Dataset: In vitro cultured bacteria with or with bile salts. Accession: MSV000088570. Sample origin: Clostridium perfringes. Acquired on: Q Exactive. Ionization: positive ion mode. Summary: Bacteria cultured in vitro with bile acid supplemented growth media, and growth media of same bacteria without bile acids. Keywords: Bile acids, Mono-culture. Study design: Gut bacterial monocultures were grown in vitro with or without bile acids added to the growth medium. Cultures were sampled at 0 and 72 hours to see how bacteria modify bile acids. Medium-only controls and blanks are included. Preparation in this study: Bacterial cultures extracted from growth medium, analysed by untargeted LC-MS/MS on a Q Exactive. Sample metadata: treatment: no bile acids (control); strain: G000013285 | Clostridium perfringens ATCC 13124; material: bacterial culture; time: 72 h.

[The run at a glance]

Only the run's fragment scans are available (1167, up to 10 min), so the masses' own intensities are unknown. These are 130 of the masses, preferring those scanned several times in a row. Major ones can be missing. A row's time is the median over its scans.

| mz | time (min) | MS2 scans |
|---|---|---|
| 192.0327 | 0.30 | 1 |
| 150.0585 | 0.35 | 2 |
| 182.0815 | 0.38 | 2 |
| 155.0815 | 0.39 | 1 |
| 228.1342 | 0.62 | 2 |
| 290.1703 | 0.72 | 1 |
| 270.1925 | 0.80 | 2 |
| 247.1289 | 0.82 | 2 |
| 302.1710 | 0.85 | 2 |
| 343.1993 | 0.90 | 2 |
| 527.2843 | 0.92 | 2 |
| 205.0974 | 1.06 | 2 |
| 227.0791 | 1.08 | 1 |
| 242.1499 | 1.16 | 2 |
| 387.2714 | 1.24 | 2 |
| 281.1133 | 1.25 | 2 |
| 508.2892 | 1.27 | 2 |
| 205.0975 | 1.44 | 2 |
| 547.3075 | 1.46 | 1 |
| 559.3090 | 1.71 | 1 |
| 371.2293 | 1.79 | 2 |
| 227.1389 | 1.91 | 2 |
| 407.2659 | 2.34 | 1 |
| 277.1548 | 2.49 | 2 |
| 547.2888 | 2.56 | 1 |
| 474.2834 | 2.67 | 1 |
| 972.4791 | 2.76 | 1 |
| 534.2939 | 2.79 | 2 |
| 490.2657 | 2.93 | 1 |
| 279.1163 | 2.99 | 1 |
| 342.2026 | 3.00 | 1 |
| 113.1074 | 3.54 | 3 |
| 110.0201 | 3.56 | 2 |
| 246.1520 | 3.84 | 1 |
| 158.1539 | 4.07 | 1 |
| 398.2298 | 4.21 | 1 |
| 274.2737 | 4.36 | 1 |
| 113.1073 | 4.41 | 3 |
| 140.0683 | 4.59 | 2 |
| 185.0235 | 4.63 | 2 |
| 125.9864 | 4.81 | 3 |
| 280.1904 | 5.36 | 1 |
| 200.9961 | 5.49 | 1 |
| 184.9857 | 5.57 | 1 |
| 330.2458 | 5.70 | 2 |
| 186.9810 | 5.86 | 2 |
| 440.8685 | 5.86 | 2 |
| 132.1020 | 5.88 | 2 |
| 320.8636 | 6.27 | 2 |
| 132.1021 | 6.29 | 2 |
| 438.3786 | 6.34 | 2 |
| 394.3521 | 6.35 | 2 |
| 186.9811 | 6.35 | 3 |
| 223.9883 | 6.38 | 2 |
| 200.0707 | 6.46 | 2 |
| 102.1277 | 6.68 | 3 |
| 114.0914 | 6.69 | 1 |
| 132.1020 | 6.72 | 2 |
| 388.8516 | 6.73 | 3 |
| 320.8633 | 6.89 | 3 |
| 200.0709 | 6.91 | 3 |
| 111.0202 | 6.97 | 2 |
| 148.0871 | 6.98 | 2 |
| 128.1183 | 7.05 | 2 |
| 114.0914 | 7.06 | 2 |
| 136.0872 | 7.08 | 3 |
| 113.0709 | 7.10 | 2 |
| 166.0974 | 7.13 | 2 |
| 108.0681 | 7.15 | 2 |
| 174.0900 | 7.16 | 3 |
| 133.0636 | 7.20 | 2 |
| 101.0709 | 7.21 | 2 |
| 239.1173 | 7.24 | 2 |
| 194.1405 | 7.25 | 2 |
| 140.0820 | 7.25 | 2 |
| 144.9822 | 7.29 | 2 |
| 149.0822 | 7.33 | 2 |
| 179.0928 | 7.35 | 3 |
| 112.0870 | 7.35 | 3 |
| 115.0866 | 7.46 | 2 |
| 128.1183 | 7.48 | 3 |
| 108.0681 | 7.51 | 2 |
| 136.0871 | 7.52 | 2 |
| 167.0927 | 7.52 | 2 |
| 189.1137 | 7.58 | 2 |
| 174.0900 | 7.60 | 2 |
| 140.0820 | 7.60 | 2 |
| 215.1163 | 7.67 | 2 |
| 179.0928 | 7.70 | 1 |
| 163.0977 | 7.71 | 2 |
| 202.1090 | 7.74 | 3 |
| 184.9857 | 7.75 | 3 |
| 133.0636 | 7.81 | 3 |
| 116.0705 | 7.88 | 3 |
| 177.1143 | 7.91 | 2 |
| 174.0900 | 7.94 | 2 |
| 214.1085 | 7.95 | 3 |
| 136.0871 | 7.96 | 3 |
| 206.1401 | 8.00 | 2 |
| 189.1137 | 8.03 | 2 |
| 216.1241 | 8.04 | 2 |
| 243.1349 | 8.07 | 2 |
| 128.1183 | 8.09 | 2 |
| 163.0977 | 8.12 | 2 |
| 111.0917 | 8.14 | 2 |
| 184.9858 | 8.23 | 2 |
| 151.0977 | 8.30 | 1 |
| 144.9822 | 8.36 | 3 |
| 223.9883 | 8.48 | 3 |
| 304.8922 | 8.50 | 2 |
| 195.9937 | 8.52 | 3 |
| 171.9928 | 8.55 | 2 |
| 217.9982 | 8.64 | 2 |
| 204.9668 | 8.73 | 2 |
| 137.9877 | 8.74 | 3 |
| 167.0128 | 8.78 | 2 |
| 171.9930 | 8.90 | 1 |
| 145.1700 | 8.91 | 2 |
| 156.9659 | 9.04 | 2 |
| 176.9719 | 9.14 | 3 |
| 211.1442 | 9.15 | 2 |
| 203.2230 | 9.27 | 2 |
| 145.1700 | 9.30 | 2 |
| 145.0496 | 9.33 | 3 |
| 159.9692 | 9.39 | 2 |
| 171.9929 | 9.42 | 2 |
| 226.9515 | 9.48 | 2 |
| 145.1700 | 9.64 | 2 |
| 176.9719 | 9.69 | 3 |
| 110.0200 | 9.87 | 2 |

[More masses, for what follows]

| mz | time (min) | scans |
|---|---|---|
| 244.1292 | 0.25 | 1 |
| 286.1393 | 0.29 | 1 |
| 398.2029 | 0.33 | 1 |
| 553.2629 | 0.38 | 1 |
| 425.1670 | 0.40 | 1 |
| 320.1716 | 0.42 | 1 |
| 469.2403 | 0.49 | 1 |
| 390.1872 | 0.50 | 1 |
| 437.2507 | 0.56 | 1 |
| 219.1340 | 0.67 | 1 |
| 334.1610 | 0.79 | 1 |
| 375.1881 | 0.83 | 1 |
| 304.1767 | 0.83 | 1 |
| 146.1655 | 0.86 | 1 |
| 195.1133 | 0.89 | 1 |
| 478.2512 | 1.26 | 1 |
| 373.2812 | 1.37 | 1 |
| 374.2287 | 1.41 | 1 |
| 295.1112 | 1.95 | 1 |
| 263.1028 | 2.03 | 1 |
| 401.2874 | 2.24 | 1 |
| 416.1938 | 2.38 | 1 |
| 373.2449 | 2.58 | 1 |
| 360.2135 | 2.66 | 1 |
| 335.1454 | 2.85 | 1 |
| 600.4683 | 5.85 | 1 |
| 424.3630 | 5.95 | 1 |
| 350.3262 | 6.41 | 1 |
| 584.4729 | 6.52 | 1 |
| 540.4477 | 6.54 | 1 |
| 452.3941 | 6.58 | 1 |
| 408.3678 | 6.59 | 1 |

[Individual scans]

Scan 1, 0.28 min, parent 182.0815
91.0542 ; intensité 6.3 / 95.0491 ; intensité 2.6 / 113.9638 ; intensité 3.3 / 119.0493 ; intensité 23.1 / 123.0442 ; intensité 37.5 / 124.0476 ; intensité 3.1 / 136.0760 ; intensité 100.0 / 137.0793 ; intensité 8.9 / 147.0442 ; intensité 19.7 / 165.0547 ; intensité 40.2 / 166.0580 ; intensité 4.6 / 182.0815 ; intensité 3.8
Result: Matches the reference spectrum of Tyrosine. Formula C9H11NO3, ion [M+H]+, structure NC(Cc1ccc(O)cc1)C(=O)O.
Peak formulas, by exact mass:
  91.0542 C7H7+
  95.0491 C6H7O+
  119.0493 C8H7O+
  123.0442 C7H7O2+
  136.0760 C8H10NO+
  147.0442 C9H7O2+
  165.0547 C9H9O3+
  182.0815 C9H12NO3+ (precursor)

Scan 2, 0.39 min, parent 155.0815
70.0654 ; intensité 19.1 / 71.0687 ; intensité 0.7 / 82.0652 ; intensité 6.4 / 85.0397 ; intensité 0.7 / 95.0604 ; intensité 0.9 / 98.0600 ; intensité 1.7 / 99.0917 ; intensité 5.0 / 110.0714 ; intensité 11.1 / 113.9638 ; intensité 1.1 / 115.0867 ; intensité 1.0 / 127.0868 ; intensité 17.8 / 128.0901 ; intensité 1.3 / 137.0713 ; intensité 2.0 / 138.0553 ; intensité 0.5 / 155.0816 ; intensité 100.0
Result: Likely Cyclo-prolylglycine, O=C1NCC(=O)N2CCCC12 or a close isomer (C7H10N2O2, [M+H]+). Class: Carboxylic acids and derivatives.
Peak formulas, by exact mass:
  70.0654 C4H8N+
  82.0652 C5H8N+
  95.0604 C5H7N2+
  98.0600 C5H8NO+
  99.0917 C5H11N2+
  127.0868 C6H11N2O+
  137.0713 C7H9N2O+
  155.0816 C7H11N2O2+ (precursor)

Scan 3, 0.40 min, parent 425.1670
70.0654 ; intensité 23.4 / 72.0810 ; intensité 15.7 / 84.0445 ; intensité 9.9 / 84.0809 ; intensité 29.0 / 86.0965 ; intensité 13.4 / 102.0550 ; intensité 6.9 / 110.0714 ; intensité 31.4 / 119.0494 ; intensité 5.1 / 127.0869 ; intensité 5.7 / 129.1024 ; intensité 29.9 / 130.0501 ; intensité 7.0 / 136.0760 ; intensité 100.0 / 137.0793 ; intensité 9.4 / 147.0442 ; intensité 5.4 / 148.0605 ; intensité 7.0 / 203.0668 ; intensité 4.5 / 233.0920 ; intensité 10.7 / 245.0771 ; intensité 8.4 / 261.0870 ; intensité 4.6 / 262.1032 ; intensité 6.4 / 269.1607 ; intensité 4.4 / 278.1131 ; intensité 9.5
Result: Tentatively Tyr-Asn-Glu, NC(=O)CC(NC(=O)C(N)Cc1ccc(O)cc1)C(=O)NC(CCC(=O)O)C(=O)O or a related isomer (C18H24N4O8, [M+H]+). Class: Polypeptides.
Peak formulas, by exact mass:
  70.0654 C4H8N+
  72.0810 C4H10N+
  84.0445 C4H6NO+
  84.0809 C5H10N+
  86.0965 C5H12N+
  102.0550 C4H8NO2+
  110.0714 C5H8N3+
  119.0494 C8H7O+
  127.0869 C6H11N2O+
  129.1024 C6H13N2O+
  130.0501 C5H8NO3+
  136.0760 C8H10NO+
  147.0442 C9H7O2+
  148.0605 C5H10NO4+
  203.0668 C7H11N2O5+
  233.0920 C12H13N2O3+
  245.0771 C9H13N2O6+
  261.0870 C13H13N2O4+
  262.1032 C9H16N3O6+
  269.1607 C12H21N4O3+
  278.1131 C13H16N3O4+

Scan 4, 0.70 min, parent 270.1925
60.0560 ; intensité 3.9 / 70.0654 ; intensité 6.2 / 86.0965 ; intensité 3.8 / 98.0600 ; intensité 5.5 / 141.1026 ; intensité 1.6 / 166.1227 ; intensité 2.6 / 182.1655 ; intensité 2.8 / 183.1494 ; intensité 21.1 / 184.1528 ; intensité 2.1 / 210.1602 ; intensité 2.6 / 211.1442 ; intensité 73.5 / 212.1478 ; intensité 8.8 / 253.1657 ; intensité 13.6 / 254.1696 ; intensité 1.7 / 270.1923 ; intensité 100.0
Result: Tentatively cyclo(L-Leu-Arg), CC(C)CC1NC(=O)C(CCCNC(=N)N)NC1=O or a related isomer (C12H23N5O2, [M+H]+). Class: Carboxylic acids and derivatives.
Peak formulas, by exact mass:
  70.0654 C4H8N+
  86.0965 C5H12N+
  98.0600 C5H8NO+
  183.1494 C10H19N2O+
  211.1442 C11H19N2O2+
  253.1657 C12H21N4O2+
  270.1923 C12H24N5O2+ (precursor)
Candidates for C12H23N5O2 [M+H]+, with the chance of each:
  cyclo(L-Leu-Arg), CC(C)CC1NC(=O)C(CCCNC(=N)N)NC1=O, p=0.36
  CCC(C)C1NC(=O)C(CCCNC(=N)N)NC1=O (in silico), p=0.08
  none of these, p=0.56

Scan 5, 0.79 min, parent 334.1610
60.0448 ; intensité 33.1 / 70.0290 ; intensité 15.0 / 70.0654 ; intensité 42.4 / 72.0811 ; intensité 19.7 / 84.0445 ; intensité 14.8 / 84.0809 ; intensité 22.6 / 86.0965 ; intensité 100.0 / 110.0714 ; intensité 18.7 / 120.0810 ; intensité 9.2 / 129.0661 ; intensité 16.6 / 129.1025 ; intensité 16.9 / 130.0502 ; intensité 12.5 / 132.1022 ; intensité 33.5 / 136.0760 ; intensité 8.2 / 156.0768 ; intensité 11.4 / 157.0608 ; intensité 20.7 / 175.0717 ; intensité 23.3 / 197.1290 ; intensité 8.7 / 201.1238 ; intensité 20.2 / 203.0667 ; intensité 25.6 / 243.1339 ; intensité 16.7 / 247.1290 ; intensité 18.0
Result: Tentatively Asp-Ser-Ile, CCC(C)C(NC(=O)C(CO)NC(=O)C(N)CC(=O)O)C(=O)O or a related isomer (C13H23N3O7, [M+H]+).
Peak formulas, by exact mass:
  60.0448 C2H6NO+
  70.0290 C3H4NO+
  70.0654 C4H8N+
  72.0811 C4H10N+
  84.0445 C4H6NO+
  84.0809 C5H10N+
  86.0965 C5H12N+
  110.0714 C5H8N3+
  120.0810 C8H10N+
  129.0661 C5H9N2O2+
  129.1025 C6H13N2O+
  130.0502 C5H8NO3+
  132.1022 C6H14NO2+
  136.0760 C8H10NO+
  156.0768 C6H10N3O2+
  157.0608 C6H9N2O3+
  175.0717 C6H11N2O4+
  197.1290 C10H17N2O2+
  201.1238 C9H17N2O3+
  203.0667 C7H11N2O5+
  243.1339 C11H19N2O4+
  247.1290 C10H19N2O5+

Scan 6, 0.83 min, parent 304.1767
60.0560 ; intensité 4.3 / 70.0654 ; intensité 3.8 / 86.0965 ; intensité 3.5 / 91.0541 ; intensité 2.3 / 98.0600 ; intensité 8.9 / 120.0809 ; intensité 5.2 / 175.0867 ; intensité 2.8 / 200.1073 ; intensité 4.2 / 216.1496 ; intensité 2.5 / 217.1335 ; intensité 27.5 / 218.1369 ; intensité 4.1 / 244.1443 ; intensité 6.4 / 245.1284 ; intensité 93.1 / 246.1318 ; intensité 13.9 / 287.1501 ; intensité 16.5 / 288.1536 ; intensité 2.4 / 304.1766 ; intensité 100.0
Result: Likely N=C(N)NCCCC1NC(=O)C(Cc2ccccc2)NC1=O or a close isomer (C15H21N5O2, [M+H]+). Class: Carboxylic acids and derivatives.
Peak formulas, by exact mass:
  70.0654 C4H8N+
  98.0600 C5H8NO+
  120.0809 C8H10N+
  200.1073 C13H14NO+
  217.1335 C13H17N2O+
  244.1443 C14H18N3O+
  245.1284 C14H17N2O2+
  287.1501 C15H19N4O2+
  304.1766 C15H22N5O2+ (precursor)

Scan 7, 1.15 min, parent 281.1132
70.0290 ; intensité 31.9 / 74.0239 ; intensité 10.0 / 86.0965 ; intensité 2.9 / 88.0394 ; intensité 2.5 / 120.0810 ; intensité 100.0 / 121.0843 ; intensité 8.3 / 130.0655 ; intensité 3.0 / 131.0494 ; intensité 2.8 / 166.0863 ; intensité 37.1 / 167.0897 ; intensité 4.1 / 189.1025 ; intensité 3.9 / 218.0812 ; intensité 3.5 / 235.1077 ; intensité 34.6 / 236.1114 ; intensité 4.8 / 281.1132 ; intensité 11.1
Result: [M+H]+ of C13H16N2O5; best candidate, uncertain: beta-aspartyl-phenylalanine, NC(CC(=O)NC(Cc1ccccc1)C(=O)O)C(=O)O.
Peak formulas, by exact mass:
  70.0290 C3H4NO+
  74.0239 C2H4NO2+
  120.0810 C8H10N+
  166.0863 C9H12NO2+
  235.1077 C12H15N2O3+
  281.1132 C13H17N2O5+ (precursor)
Candidates for C13H16N2O5 [M+H]+, with the chance of each:
  beta-aspartyl-phenylalanine, NC(CC(=O)NC(Cc1ccccc1)C(=O)O)C(=O)O, p=0.62
  Asp-Phe, NC(CC(=O)O)C(=O)NC(Cc1ccccc1)C(=O)O, p=0.05
  none of these, p=0.33

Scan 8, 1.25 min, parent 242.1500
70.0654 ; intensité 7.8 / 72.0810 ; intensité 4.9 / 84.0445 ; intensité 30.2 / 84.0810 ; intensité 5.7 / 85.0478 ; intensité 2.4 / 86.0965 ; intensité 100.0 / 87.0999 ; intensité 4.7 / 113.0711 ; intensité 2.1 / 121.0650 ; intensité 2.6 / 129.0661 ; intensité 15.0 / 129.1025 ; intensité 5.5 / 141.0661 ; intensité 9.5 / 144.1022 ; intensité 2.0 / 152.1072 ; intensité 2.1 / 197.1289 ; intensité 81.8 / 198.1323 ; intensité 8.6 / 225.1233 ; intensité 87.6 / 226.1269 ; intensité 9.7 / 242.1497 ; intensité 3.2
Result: Tentatively CC(C)CC1NC(=O)C(CCC(N)=O)NC1=O or a related isomer (C11H19N3O3, [M+H]+). Class: Carboxylic acids and derivatives.
Peak formulas, by exact mass:
  70.0654 C4H8N+
  72.0810 C4H10N+
  84.0445 C4H6NO+
  84.0810 C5H10N+
  86.0965 C5H12N+
  129.0661 C5H9N2O2+
  129.1025 C6H13N2O+
  141.0661 C6H9N2O2+
  197.1289 C10H17N2O2+
  225.1233 C11H17N2O3+
  242.1497 C11H20N3O3+ (precursor)

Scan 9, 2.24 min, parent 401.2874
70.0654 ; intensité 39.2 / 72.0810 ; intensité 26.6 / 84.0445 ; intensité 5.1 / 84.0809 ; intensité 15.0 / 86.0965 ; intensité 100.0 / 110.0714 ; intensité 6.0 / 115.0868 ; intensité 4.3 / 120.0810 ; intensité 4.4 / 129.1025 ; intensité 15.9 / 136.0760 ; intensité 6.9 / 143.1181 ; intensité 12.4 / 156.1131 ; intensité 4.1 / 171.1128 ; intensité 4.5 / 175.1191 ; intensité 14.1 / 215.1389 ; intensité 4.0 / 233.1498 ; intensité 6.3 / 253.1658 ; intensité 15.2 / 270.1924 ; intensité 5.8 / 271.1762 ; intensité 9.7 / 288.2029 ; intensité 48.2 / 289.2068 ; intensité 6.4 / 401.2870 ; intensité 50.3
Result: Tentatively Ile-Arg-Leu, CCC(C)C(N)C(=O)NC(CCCN=C(N)N)C(=O)NC(CC(C)C)C(=O)O or a related isomer (C18H36N6O4, [M+H]+). Class: Polypeptides.
Peak formulas, by exact mass:
  70.0654 C4H8N+
  72.0810 C4H10N+
  84.0445 C4H6NO+
  84.0809 C5H10N+
  86.0965 C5H12N+
  110.0714 C5H8N3+
  115.0868 C5H11N2O+
  120.0810 C8H10N+
  129.1025 C6H13N2O+
  136.0760 C8H10NO+
  143.1181 C7H15N2O+
  156.1131 C7H14N3O+
  171.1128 C8H15N2O2+
  175.1191 C6H15N4O2+
  215.1389 C10H19N2O3+
  233.1498 C10H21N2O4+
  253.1658 C12H21N4O2+
  270.1924 C12H24N5O2+
  271.1762 C12H23N4O3+
  288.2029 C12H26N5O3+
  401.2870 C18H37N6O4+ (precursor)

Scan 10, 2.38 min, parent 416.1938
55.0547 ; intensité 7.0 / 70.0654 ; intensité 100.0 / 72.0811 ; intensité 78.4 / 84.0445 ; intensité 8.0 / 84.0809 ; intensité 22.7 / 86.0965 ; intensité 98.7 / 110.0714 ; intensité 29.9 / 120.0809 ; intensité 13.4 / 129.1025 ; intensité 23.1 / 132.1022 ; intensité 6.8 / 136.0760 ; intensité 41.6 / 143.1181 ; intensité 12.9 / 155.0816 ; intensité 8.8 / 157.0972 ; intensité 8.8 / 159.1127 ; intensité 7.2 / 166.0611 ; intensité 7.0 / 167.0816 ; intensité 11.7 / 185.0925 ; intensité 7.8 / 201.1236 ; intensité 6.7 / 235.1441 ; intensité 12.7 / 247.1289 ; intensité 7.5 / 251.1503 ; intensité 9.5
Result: Tentatively NC(=O)CC(NC(=O)C1CCCN1)C(=O)NC(Cc1c[nH]c2ccccc12)C(=O)O or a related isomer (C20H25N5O5, [M+H]+). Class: Carboxylic acids and derivatives.
Peak formulas, by exact mass:
  55.0547 C4H7+
  70.0654 C4H8N+
  72.0811 C4H10N+
  84.0445 C4H6NO+
  84.0809 C5H10N+
  86.0965 C5H12N+
  110.0714 C5H8N3+
  120.0809 C8H10N+
  129.1025 C6H13N2O+
  132.1022 C6H14NO2+
  136.0760 C8H10NO+
  143.1181 C7H15N2O+
  155.0816 C7H11N2O2+
  157.0972 C7H13N2O2+
  159.1127 C7H15N2O2+
  166.0611 C7H8N3O2+
  167.0816 C8H11N2O2+
  185.0925 C8H13N2O3+
  201.1236 C9H17N2O3+
  235.1441 C13H19N2O2+
  247.1289 C10H19N2O5+
  251.1503 C12H19N4O2+

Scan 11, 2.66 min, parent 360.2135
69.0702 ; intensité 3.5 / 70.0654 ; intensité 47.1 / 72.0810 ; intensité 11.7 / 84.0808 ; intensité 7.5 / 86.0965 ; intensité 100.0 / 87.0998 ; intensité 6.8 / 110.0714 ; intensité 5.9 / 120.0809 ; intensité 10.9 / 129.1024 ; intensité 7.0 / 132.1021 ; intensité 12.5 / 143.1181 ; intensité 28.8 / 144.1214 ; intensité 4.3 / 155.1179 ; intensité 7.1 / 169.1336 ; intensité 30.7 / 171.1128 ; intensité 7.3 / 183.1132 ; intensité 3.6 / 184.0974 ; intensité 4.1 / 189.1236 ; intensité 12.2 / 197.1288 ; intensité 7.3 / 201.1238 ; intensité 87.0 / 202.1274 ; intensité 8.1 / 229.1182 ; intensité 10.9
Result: Tentatively Leu-Asp-Ile, CCC(C)C(NC(=O)C(CC(=O)O)NC(=O)C(N)CC(C)C)C(=O)O or a related isomer (C16H29N3O6, [M+H]+).
Peak formulas, by exact mass:
  70.0654 C4H8N+
  72.0810 C4H10N+
  84.0808 C5H10N+
  86.0965 C5H12N+
  110.0714 C5H8N3+
  120.0809 C8H10N+
  129.1024 C6H13N2O+
  132.1021 C6H14NO2+
  143.1181 C7H15N2O+
  155.1179 C8H15N2O+
  169.1336 C9H17N2O+
  171.1128 C8H15N2O2+
  184.0974 C9H14NO3+
  189.1236 C8H17N2O3+
  197.1288 C10H17N2O2+
  201.1238 C9H17N2O3+
  229.1182 C10H17N2O4+

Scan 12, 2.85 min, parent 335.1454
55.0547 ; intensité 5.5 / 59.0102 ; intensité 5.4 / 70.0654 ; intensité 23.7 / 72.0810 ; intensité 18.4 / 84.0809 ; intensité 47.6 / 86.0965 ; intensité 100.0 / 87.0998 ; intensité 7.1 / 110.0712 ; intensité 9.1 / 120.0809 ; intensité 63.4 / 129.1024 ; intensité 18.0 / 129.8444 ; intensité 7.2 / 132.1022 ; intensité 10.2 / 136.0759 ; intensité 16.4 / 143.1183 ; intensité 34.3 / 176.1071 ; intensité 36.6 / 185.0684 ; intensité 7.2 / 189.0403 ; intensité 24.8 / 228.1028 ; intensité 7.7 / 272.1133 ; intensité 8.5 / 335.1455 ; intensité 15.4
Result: [M+H]+ of C14H26N2O3S2; best candidate, uncertain: Lipoyllysine, NC(CCCCNC(=O)CCCCC1CCSS1)C(=O)O. Class: Dithiolanes. A better scan would help confirm this.
Peak formulas, by exact mass:
  55.0547 C4H7+
  70.0654 C4H8N+
  72.0810 C4H10N+
  84.0809 C5H10N+
  86.0965 C5H12N+
  120.0809 C8H10N+
  129.1024 C6H13N2O+
  132.1022 C6H14NO2+
  136.0759 C8H10NO+
  143.1183 C7H15N2O+
  176.1071 C11H14NO+
  189.0403 C8H13OS2+
  272.1133 C13H22NOS2+
  335.1455 C14H27N2O3S2+ (precursor)
Candidates for C14H26N2O3S2 [M+H]+, with the chance of each:
  Lipoyllysine, NC(CCCCNC(=O)CCCCC1CCSS1)C(=O)O, p=0.62
  6-amino-2-[5-(dithiolan-3-yl)pentanoylamino]hexanoic acid, NCCCCC(NC(=O)CCCCC1CCSS1)C(=O)O, p=0.03
  none of these, p=0.35

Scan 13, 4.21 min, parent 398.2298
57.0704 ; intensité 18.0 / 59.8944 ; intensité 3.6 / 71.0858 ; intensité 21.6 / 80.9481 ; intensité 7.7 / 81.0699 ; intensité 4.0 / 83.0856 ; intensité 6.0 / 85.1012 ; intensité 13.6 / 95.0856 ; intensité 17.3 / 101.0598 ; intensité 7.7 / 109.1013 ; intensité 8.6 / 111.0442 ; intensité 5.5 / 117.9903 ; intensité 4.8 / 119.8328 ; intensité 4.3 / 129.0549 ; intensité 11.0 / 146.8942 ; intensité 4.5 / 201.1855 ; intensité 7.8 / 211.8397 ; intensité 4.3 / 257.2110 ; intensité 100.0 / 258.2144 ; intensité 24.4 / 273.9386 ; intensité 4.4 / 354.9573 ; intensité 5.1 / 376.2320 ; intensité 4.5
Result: [M+H]+ of LPE 12:0, C17H36NO7P (rule-based lipid annotation).
Peak formulas, by exact mass:
  57.0704 C4H9+
  71.0858 C5H11+
  83.0856 C6H11+
  85.1012 C6H13+
  95.0856 C7H11+
  101.0598 C5H9O2+
  109.1013 C8H13+
  111.0442 C6H7O2+
  129.0549 C6H9O3+
  201.1855 C12H25O2+
  257.2110 C15H29O3+

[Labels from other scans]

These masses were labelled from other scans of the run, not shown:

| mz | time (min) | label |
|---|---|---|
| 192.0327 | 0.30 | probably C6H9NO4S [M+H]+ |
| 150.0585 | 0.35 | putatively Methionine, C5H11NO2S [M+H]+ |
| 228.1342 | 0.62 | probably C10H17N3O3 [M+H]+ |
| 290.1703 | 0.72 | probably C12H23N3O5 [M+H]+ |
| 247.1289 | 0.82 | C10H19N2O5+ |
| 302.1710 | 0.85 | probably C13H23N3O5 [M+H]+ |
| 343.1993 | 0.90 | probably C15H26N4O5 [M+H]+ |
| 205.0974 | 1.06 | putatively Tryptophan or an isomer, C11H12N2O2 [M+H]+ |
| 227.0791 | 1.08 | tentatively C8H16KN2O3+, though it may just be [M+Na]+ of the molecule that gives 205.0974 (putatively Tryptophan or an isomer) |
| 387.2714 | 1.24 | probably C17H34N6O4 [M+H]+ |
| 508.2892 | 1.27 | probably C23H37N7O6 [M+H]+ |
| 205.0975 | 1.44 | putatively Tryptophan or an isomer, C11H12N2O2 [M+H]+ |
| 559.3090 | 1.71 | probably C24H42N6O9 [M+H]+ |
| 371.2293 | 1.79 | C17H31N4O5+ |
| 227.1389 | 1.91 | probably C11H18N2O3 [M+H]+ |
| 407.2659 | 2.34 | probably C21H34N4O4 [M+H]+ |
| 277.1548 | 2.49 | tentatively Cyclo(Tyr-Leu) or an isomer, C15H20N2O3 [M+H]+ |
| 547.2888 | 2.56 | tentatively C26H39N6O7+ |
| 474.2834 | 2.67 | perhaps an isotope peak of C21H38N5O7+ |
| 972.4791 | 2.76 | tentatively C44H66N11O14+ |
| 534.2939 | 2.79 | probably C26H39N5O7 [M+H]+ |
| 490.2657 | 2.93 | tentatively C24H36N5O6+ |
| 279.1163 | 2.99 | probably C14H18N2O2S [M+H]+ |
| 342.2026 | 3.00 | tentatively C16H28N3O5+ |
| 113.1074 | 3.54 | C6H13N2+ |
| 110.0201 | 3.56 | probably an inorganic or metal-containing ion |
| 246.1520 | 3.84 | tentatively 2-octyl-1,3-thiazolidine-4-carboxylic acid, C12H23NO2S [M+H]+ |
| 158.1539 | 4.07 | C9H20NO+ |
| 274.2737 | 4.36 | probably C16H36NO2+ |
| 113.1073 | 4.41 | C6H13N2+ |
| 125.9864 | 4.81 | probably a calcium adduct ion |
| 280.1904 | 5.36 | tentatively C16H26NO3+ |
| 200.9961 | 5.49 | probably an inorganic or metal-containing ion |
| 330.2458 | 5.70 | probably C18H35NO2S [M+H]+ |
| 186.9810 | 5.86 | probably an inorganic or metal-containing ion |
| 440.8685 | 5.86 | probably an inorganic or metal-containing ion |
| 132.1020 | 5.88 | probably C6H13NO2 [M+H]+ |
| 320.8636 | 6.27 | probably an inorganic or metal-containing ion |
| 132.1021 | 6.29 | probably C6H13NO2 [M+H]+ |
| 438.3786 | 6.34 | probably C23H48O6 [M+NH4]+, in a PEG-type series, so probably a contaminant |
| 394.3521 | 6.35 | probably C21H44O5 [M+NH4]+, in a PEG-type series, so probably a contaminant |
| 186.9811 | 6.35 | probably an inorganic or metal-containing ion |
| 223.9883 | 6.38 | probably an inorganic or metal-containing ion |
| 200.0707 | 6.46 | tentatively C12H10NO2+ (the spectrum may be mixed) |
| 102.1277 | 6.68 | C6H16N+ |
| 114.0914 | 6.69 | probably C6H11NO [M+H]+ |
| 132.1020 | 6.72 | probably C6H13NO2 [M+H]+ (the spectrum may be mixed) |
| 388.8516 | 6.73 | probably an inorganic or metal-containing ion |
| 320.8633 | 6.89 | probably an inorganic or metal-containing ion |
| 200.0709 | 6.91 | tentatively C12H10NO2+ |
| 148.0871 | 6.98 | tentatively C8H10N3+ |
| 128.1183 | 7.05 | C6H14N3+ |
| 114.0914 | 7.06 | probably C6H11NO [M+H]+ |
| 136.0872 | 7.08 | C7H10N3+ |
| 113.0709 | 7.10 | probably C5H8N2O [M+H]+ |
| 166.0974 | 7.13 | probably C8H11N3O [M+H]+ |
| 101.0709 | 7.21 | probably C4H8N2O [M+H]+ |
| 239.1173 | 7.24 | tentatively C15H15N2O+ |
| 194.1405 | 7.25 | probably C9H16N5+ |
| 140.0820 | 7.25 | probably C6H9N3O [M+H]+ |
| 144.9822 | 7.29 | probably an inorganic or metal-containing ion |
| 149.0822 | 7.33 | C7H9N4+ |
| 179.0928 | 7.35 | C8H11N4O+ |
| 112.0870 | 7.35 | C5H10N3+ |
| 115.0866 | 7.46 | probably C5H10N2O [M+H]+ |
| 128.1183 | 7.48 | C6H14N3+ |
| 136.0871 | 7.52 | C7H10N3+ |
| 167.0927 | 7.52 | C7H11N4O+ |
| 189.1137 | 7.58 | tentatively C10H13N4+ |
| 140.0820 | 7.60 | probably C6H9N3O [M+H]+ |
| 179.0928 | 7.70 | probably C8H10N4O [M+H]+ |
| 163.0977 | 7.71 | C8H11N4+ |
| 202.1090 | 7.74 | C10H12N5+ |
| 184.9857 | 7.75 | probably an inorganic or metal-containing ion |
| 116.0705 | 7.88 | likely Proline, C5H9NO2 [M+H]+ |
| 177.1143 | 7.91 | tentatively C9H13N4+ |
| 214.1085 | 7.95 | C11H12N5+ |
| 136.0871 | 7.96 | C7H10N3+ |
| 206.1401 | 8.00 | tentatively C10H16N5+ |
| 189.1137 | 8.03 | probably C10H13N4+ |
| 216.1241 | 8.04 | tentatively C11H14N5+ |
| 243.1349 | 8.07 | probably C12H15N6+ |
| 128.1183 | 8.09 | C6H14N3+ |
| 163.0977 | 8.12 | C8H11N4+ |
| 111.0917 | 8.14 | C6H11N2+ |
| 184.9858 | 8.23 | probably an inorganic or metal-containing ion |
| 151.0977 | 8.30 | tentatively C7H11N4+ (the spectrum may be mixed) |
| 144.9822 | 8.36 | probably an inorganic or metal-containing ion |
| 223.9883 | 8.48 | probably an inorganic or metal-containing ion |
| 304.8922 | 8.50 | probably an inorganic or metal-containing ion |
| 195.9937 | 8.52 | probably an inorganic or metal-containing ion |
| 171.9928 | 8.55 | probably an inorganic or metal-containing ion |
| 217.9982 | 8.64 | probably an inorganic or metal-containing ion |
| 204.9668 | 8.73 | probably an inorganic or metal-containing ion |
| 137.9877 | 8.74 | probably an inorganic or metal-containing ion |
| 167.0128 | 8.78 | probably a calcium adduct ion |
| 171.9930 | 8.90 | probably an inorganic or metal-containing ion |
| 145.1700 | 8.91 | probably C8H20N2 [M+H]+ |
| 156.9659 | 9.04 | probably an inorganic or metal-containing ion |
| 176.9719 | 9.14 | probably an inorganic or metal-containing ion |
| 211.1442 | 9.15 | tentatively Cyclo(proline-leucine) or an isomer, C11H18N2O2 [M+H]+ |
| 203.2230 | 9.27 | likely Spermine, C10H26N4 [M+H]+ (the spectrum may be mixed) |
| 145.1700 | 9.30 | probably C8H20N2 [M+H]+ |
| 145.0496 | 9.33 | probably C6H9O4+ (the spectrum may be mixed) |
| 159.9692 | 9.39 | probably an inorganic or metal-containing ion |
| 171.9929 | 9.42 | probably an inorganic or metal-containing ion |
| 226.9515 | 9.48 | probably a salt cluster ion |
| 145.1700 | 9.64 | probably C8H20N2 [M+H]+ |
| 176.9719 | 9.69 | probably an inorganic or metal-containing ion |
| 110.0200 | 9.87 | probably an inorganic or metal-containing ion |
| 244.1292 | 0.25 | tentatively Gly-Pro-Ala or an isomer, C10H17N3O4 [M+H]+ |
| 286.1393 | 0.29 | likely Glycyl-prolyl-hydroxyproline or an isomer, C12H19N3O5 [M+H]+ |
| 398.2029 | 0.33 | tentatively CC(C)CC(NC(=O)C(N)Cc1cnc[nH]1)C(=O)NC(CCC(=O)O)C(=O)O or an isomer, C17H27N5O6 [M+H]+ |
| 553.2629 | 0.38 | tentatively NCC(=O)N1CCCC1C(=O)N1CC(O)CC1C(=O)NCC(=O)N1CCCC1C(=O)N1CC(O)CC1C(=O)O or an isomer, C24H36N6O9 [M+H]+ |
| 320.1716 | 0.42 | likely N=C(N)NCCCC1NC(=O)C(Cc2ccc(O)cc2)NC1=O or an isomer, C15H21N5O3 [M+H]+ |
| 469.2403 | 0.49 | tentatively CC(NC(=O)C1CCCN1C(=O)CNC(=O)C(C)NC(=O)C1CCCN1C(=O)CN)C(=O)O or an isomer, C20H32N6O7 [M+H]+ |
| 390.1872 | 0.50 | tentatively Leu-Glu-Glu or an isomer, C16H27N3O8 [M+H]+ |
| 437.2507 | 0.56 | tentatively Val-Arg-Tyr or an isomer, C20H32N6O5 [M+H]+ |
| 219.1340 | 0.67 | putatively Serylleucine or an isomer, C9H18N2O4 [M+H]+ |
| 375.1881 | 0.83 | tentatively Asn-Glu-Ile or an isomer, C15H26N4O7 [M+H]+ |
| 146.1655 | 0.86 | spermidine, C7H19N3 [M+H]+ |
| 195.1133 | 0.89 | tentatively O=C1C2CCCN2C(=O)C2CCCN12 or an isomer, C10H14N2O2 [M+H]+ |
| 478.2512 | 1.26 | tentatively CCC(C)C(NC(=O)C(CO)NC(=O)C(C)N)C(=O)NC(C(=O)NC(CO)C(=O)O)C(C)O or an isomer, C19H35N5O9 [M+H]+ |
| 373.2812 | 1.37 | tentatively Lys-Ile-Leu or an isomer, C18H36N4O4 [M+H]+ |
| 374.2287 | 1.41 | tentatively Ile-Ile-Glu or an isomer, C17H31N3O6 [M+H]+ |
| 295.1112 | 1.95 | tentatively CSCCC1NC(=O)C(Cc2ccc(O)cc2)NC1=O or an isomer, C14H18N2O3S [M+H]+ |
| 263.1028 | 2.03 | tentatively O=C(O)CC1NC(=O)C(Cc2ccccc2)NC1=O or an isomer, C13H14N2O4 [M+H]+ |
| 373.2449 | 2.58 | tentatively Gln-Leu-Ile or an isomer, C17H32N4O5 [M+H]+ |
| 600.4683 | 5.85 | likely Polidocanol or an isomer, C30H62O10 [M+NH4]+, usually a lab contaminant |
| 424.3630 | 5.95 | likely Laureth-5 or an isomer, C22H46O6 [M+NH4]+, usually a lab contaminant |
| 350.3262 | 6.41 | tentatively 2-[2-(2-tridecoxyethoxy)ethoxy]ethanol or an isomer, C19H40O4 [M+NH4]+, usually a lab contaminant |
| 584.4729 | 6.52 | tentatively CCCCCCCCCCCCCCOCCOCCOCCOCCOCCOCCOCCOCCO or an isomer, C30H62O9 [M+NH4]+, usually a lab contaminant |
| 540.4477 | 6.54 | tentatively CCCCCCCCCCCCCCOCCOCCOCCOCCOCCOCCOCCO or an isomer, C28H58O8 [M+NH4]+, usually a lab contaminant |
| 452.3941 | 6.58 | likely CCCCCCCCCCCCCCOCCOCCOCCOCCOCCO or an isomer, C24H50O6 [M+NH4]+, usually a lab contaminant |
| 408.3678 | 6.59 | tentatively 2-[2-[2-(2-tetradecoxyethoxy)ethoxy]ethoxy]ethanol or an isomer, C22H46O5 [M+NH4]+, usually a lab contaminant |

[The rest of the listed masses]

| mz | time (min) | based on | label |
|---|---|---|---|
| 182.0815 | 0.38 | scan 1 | putatively Tyrosine, C9H11NO3 [M+H]+ |
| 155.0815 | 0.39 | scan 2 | likely Cyclo-prolylglycine or an isomer, C7H10N2O2 [M+H]+ |
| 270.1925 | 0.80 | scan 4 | tentatively cyclo(L-Leu-Arg) or an isomer, C12H23N5O2 [M+H]+ |
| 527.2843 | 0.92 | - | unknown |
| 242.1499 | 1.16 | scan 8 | tentatively CC(C)CC1NC(=O)C(CCC(N)=O)NC1=O or an isomer, C11H19N3O3 [M+H]+ |
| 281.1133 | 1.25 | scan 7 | tentatively beta-aspartyl-phenylalanine, C13H16N2O5 [M+H]+ |
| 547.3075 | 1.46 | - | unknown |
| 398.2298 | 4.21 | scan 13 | LPE 12:0, C17H36NO7P [M+H]+ |
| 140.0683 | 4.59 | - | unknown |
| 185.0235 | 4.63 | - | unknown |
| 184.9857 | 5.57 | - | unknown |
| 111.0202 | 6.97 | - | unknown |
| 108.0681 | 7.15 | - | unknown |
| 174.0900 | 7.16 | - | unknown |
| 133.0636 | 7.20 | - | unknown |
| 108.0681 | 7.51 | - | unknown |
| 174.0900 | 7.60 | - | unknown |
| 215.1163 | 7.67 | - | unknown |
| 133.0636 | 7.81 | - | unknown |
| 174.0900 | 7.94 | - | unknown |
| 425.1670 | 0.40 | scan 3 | tentatively Tyr-Asn-Glu or an isomer, C18H24N4O8 [M+H]+ |
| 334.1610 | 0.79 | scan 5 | tentatively Asp-Ser-Ile or an isomer, C13H23N3O7 [M+H]+ |
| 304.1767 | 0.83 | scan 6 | likely N=C(N)NCCCC1NC(=O)C(Cc2ccccc2)NC1=O or an isomer, C15H21N5O2 [M+H]+ |
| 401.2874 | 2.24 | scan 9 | tentatively Ile-Arg-Leu or an isomer, C18H36N6O4 [M+H]+ |
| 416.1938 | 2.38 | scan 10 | tentatively NC(=O)CC(NC(=O)C1CCCN1)C(=O)NC(Cc1c[nH]c2ccccc12)C(=O)O or an isomer, C20H25N5O5 [M+H]+ |
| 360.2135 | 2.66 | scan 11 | tentatively Leu-Asp-Ile or an isomer, C16H29N3O6 [M+H]+ |
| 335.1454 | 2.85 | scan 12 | tentatively Lipoyllysine, C14H26N2O3S2 [M+H]+ |

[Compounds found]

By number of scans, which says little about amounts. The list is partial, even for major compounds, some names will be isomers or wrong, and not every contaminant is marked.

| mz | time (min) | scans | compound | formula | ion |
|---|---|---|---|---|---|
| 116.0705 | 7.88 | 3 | likely Proline | C5H9NO2 | [M+H]+ |
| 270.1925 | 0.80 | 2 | tentatively cyclo(L-Leu-Arg) or an isomer | C12H23N5O2 | [M+H]+ |
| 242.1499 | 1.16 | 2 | tentatively CC(C)CC1NC(=O)C(CCC(N)=O)NC1=O or an isomer | C11H19N3O3 | [M+H]+ |
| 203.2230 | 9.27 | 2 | likely Spermine (the spectrum may be mixed) | C10H26N4 | [M+H]+ |
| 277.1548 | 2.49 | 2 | tentatively Cyclo(Tyr-Leu) or an isomer | C15H20N2O3 | [M+H]+ |
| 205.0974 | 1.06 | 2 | putatively Tryptophan or an isomer | C11H12N2O2 | [M+H]+ |
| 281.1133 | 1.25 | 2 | tentatively beta-aspartyl-phenylalanine | C13H16N2O5 | [M+H]+ |
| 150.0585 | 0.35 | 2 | putatively Methionine | C5H11NO2S | [M+H]+ |
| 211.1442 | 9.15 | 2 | tentatively Cyclo(proline-leucine) or an isomer | C11H18N2O2 | [M+H]+ |
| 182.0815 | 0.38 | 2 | putatively Tyrosine | C9H11NO3 | [M+H]+ |
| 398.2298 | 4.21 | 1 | LPE 12:0 | C17H36NO7P | [M+H]+ |
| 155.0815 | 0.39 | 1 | likely Cyclo-prolylglycine or an isomer | C7H10N2O2 | [M+H]+ |
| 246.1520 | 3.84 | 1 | tentatively 2-octyl-1,3-thiazolidine-4-carboxylic acid | C12H23NO2S | [M+H]+ |
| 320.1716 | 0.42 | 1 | likely N=C(N)NCCCC1NC(=O)C(Cc2ccc(O)cc2)NC1=O or an isomer | C15H21N5O3 | [M+H]+ |
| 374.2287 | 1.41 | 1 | tentatively Ile-Ile-Glu or an isomer | C17H31N3O6 | [M+H]+ |
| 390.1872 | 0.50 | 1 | tentatively Leu-Glu-Glu or an isomer | C16H27N3O8 | [M+H]+ |
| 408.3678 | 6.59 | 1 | tentatively 2-[2-[2-(2-tetradecoxyethoxy)ethoxy]ethoxy]ethanol or an isomer, usually a lab contaminant | C22H46O5 | [M+NH4]+ |
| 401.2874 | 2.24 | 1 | tentatively Ile-Arg-Leu or an isomer | C18H36N6O4 | [M+H]+ |
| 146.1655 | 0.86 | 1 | spermidine | C7H19N3 | [M+H]+ |
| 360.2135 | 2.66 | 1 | tentatively Leu-Asp-Ile or an isomer | C16H29N3O6 | [M+H]+ |
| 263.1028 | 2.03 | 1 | tentatively O=C(O)CC1NC(=O)C(Cc2ccccc2)NC1=O or an isomer | C13H14N2O4 | [M+H]+ |
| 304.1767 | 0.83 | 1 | likely N=C(N)NCCCC1NC(=O)C(Cc2ccccc2)NC1=O or an isomer | C15H21N5O2 | [M+H]+ |
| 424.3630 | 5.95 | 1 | likely Laureth-5 or an isomer, usually a lab contaminant | C22H46O6 | [M+NH4]+ |
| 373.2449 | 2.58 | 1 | tentatively Gln-Leu-Ile or an isomer | C17H32N4O5 | [M+H]+ |
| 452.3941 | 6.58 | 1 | likely CCCCCCCCCCCCCCOCCOCCOCCOCCOCCO or an isomer, usually a lab contaminant | C24H50O6 | [M+NH4]+ |
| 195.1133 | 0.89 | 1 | tentatively O=C1C2CCCN2C(=O)C2CCCN12 or an isomer | C10H14N2O2 | [M+H]+ |
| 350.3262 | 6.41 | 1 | tentatively 2-[2-(2-tridecoxyethoxy)ethoxy]ethanol or an isomer, usually a lab contaminant | C19H40O4 | [M+NH4]+ |
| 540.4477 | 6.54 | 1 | tentatively CCCCCCCCCCCCCCOCCOCCOCCOCCOCCOCCOCCO or an isomer, usually a lab contaminant | C28H58O8 | [M+NH4]+ |
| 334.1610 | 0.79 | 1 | tentatively Asp-Ser-Ile or an isomer | C13H23N3O7 | [M+H]+ |
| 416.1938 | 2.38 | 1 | tentatively NC(=O)CC(NC(=O)C1CCCN1)C(=O)NC(Cc1c[nH]c2ccccc12)C(=O)O or an isomer | C20H25N5O5 | [M+H]+ |
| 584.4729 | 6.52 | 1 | tentatively CCCCCCCCCCCCCCOCCOCCOCCOCCOCCOCCOCCOCCO or an isomer, usually a lab contaminant | C30H62O9 | [M+NH4]+ |
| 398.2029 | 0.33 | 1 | tentatively CC(C)CC(NC(=O)C(N)Cc1cnc[nH]1)C(=O)NC(CCC(=O)O)C(=O)O or an isomer | C17H27N5O6 | [M+H]+ |
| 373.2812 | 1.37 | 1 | tentatively Lys-Ile-Leu or an isomer | C18H36N4O4 | [M+H]+ |
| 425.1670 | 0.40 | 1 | tentatively Tyr-Asn-Glu or an isomer | C18H24N4O8 | [M+H]+ |
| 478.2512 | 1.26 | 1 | tentatively CCC(C)C(NC(=O)C(CO)NC(=O)C(C)N)C(=O)NC(C(=O)NC(CO)C(=O)O)C(C)O or an isomer | C19H35N5O9 | [M+H]+ |
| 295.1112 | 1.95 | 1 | tentatively CSCCC1NC(=O)C(Cc2ccc(O)cc2)NC1=O or an isomer | C14H18N2O3S | [M+H]+ |
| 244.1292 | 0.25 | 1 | tentatively Gly-Pro-Ala or an isomer | C10H17N3O4 | [M+H]+ |
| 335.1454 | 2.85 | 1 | tentatively Lipoyllysine | C14H26N2O3S2 | [M+H]+ |
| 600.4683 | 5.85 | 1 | likely Polidocanol or an isomer, usually a lab contaminant | C30H62O10 | [M+NH4]+ |
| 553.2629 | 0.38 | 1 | tentatively NCC(=O)N1CCCC1C(=O)N1CC(O)CC1C(=O)NCC(=O)N1CCCC1C(=O)N1CC(O)CC1C(=O)O or an isomer | C24H36N6O9 | [M+H]+ |
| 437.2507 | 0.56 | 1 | tentatively Val-Arg-Tyr or an isomer | C20H32N6O5 | [M+H]+ |
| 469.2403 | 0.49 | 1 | tentatively CC(NC(=O)C1CCCN1C(=O)CNC(=O)C(C)NC(=O)C1CCCN1C(=O)CN)C(=O)O or an isomer | C20H32N6O7 | [M+H]+ |
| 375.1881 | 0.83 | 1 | tentatively Asn-Glu-Ile or an isomer | C15H26N4O7 | [M+H]+ |
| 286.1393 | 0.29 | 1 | likely Glycyl-prolyl-hydroxyproline or an isomer | C12H19N3O5 | [M+H]+ |
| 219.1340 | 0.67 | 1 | putatively Serylleucine or an isomer | C9H18N2O4 | [M+H]+ |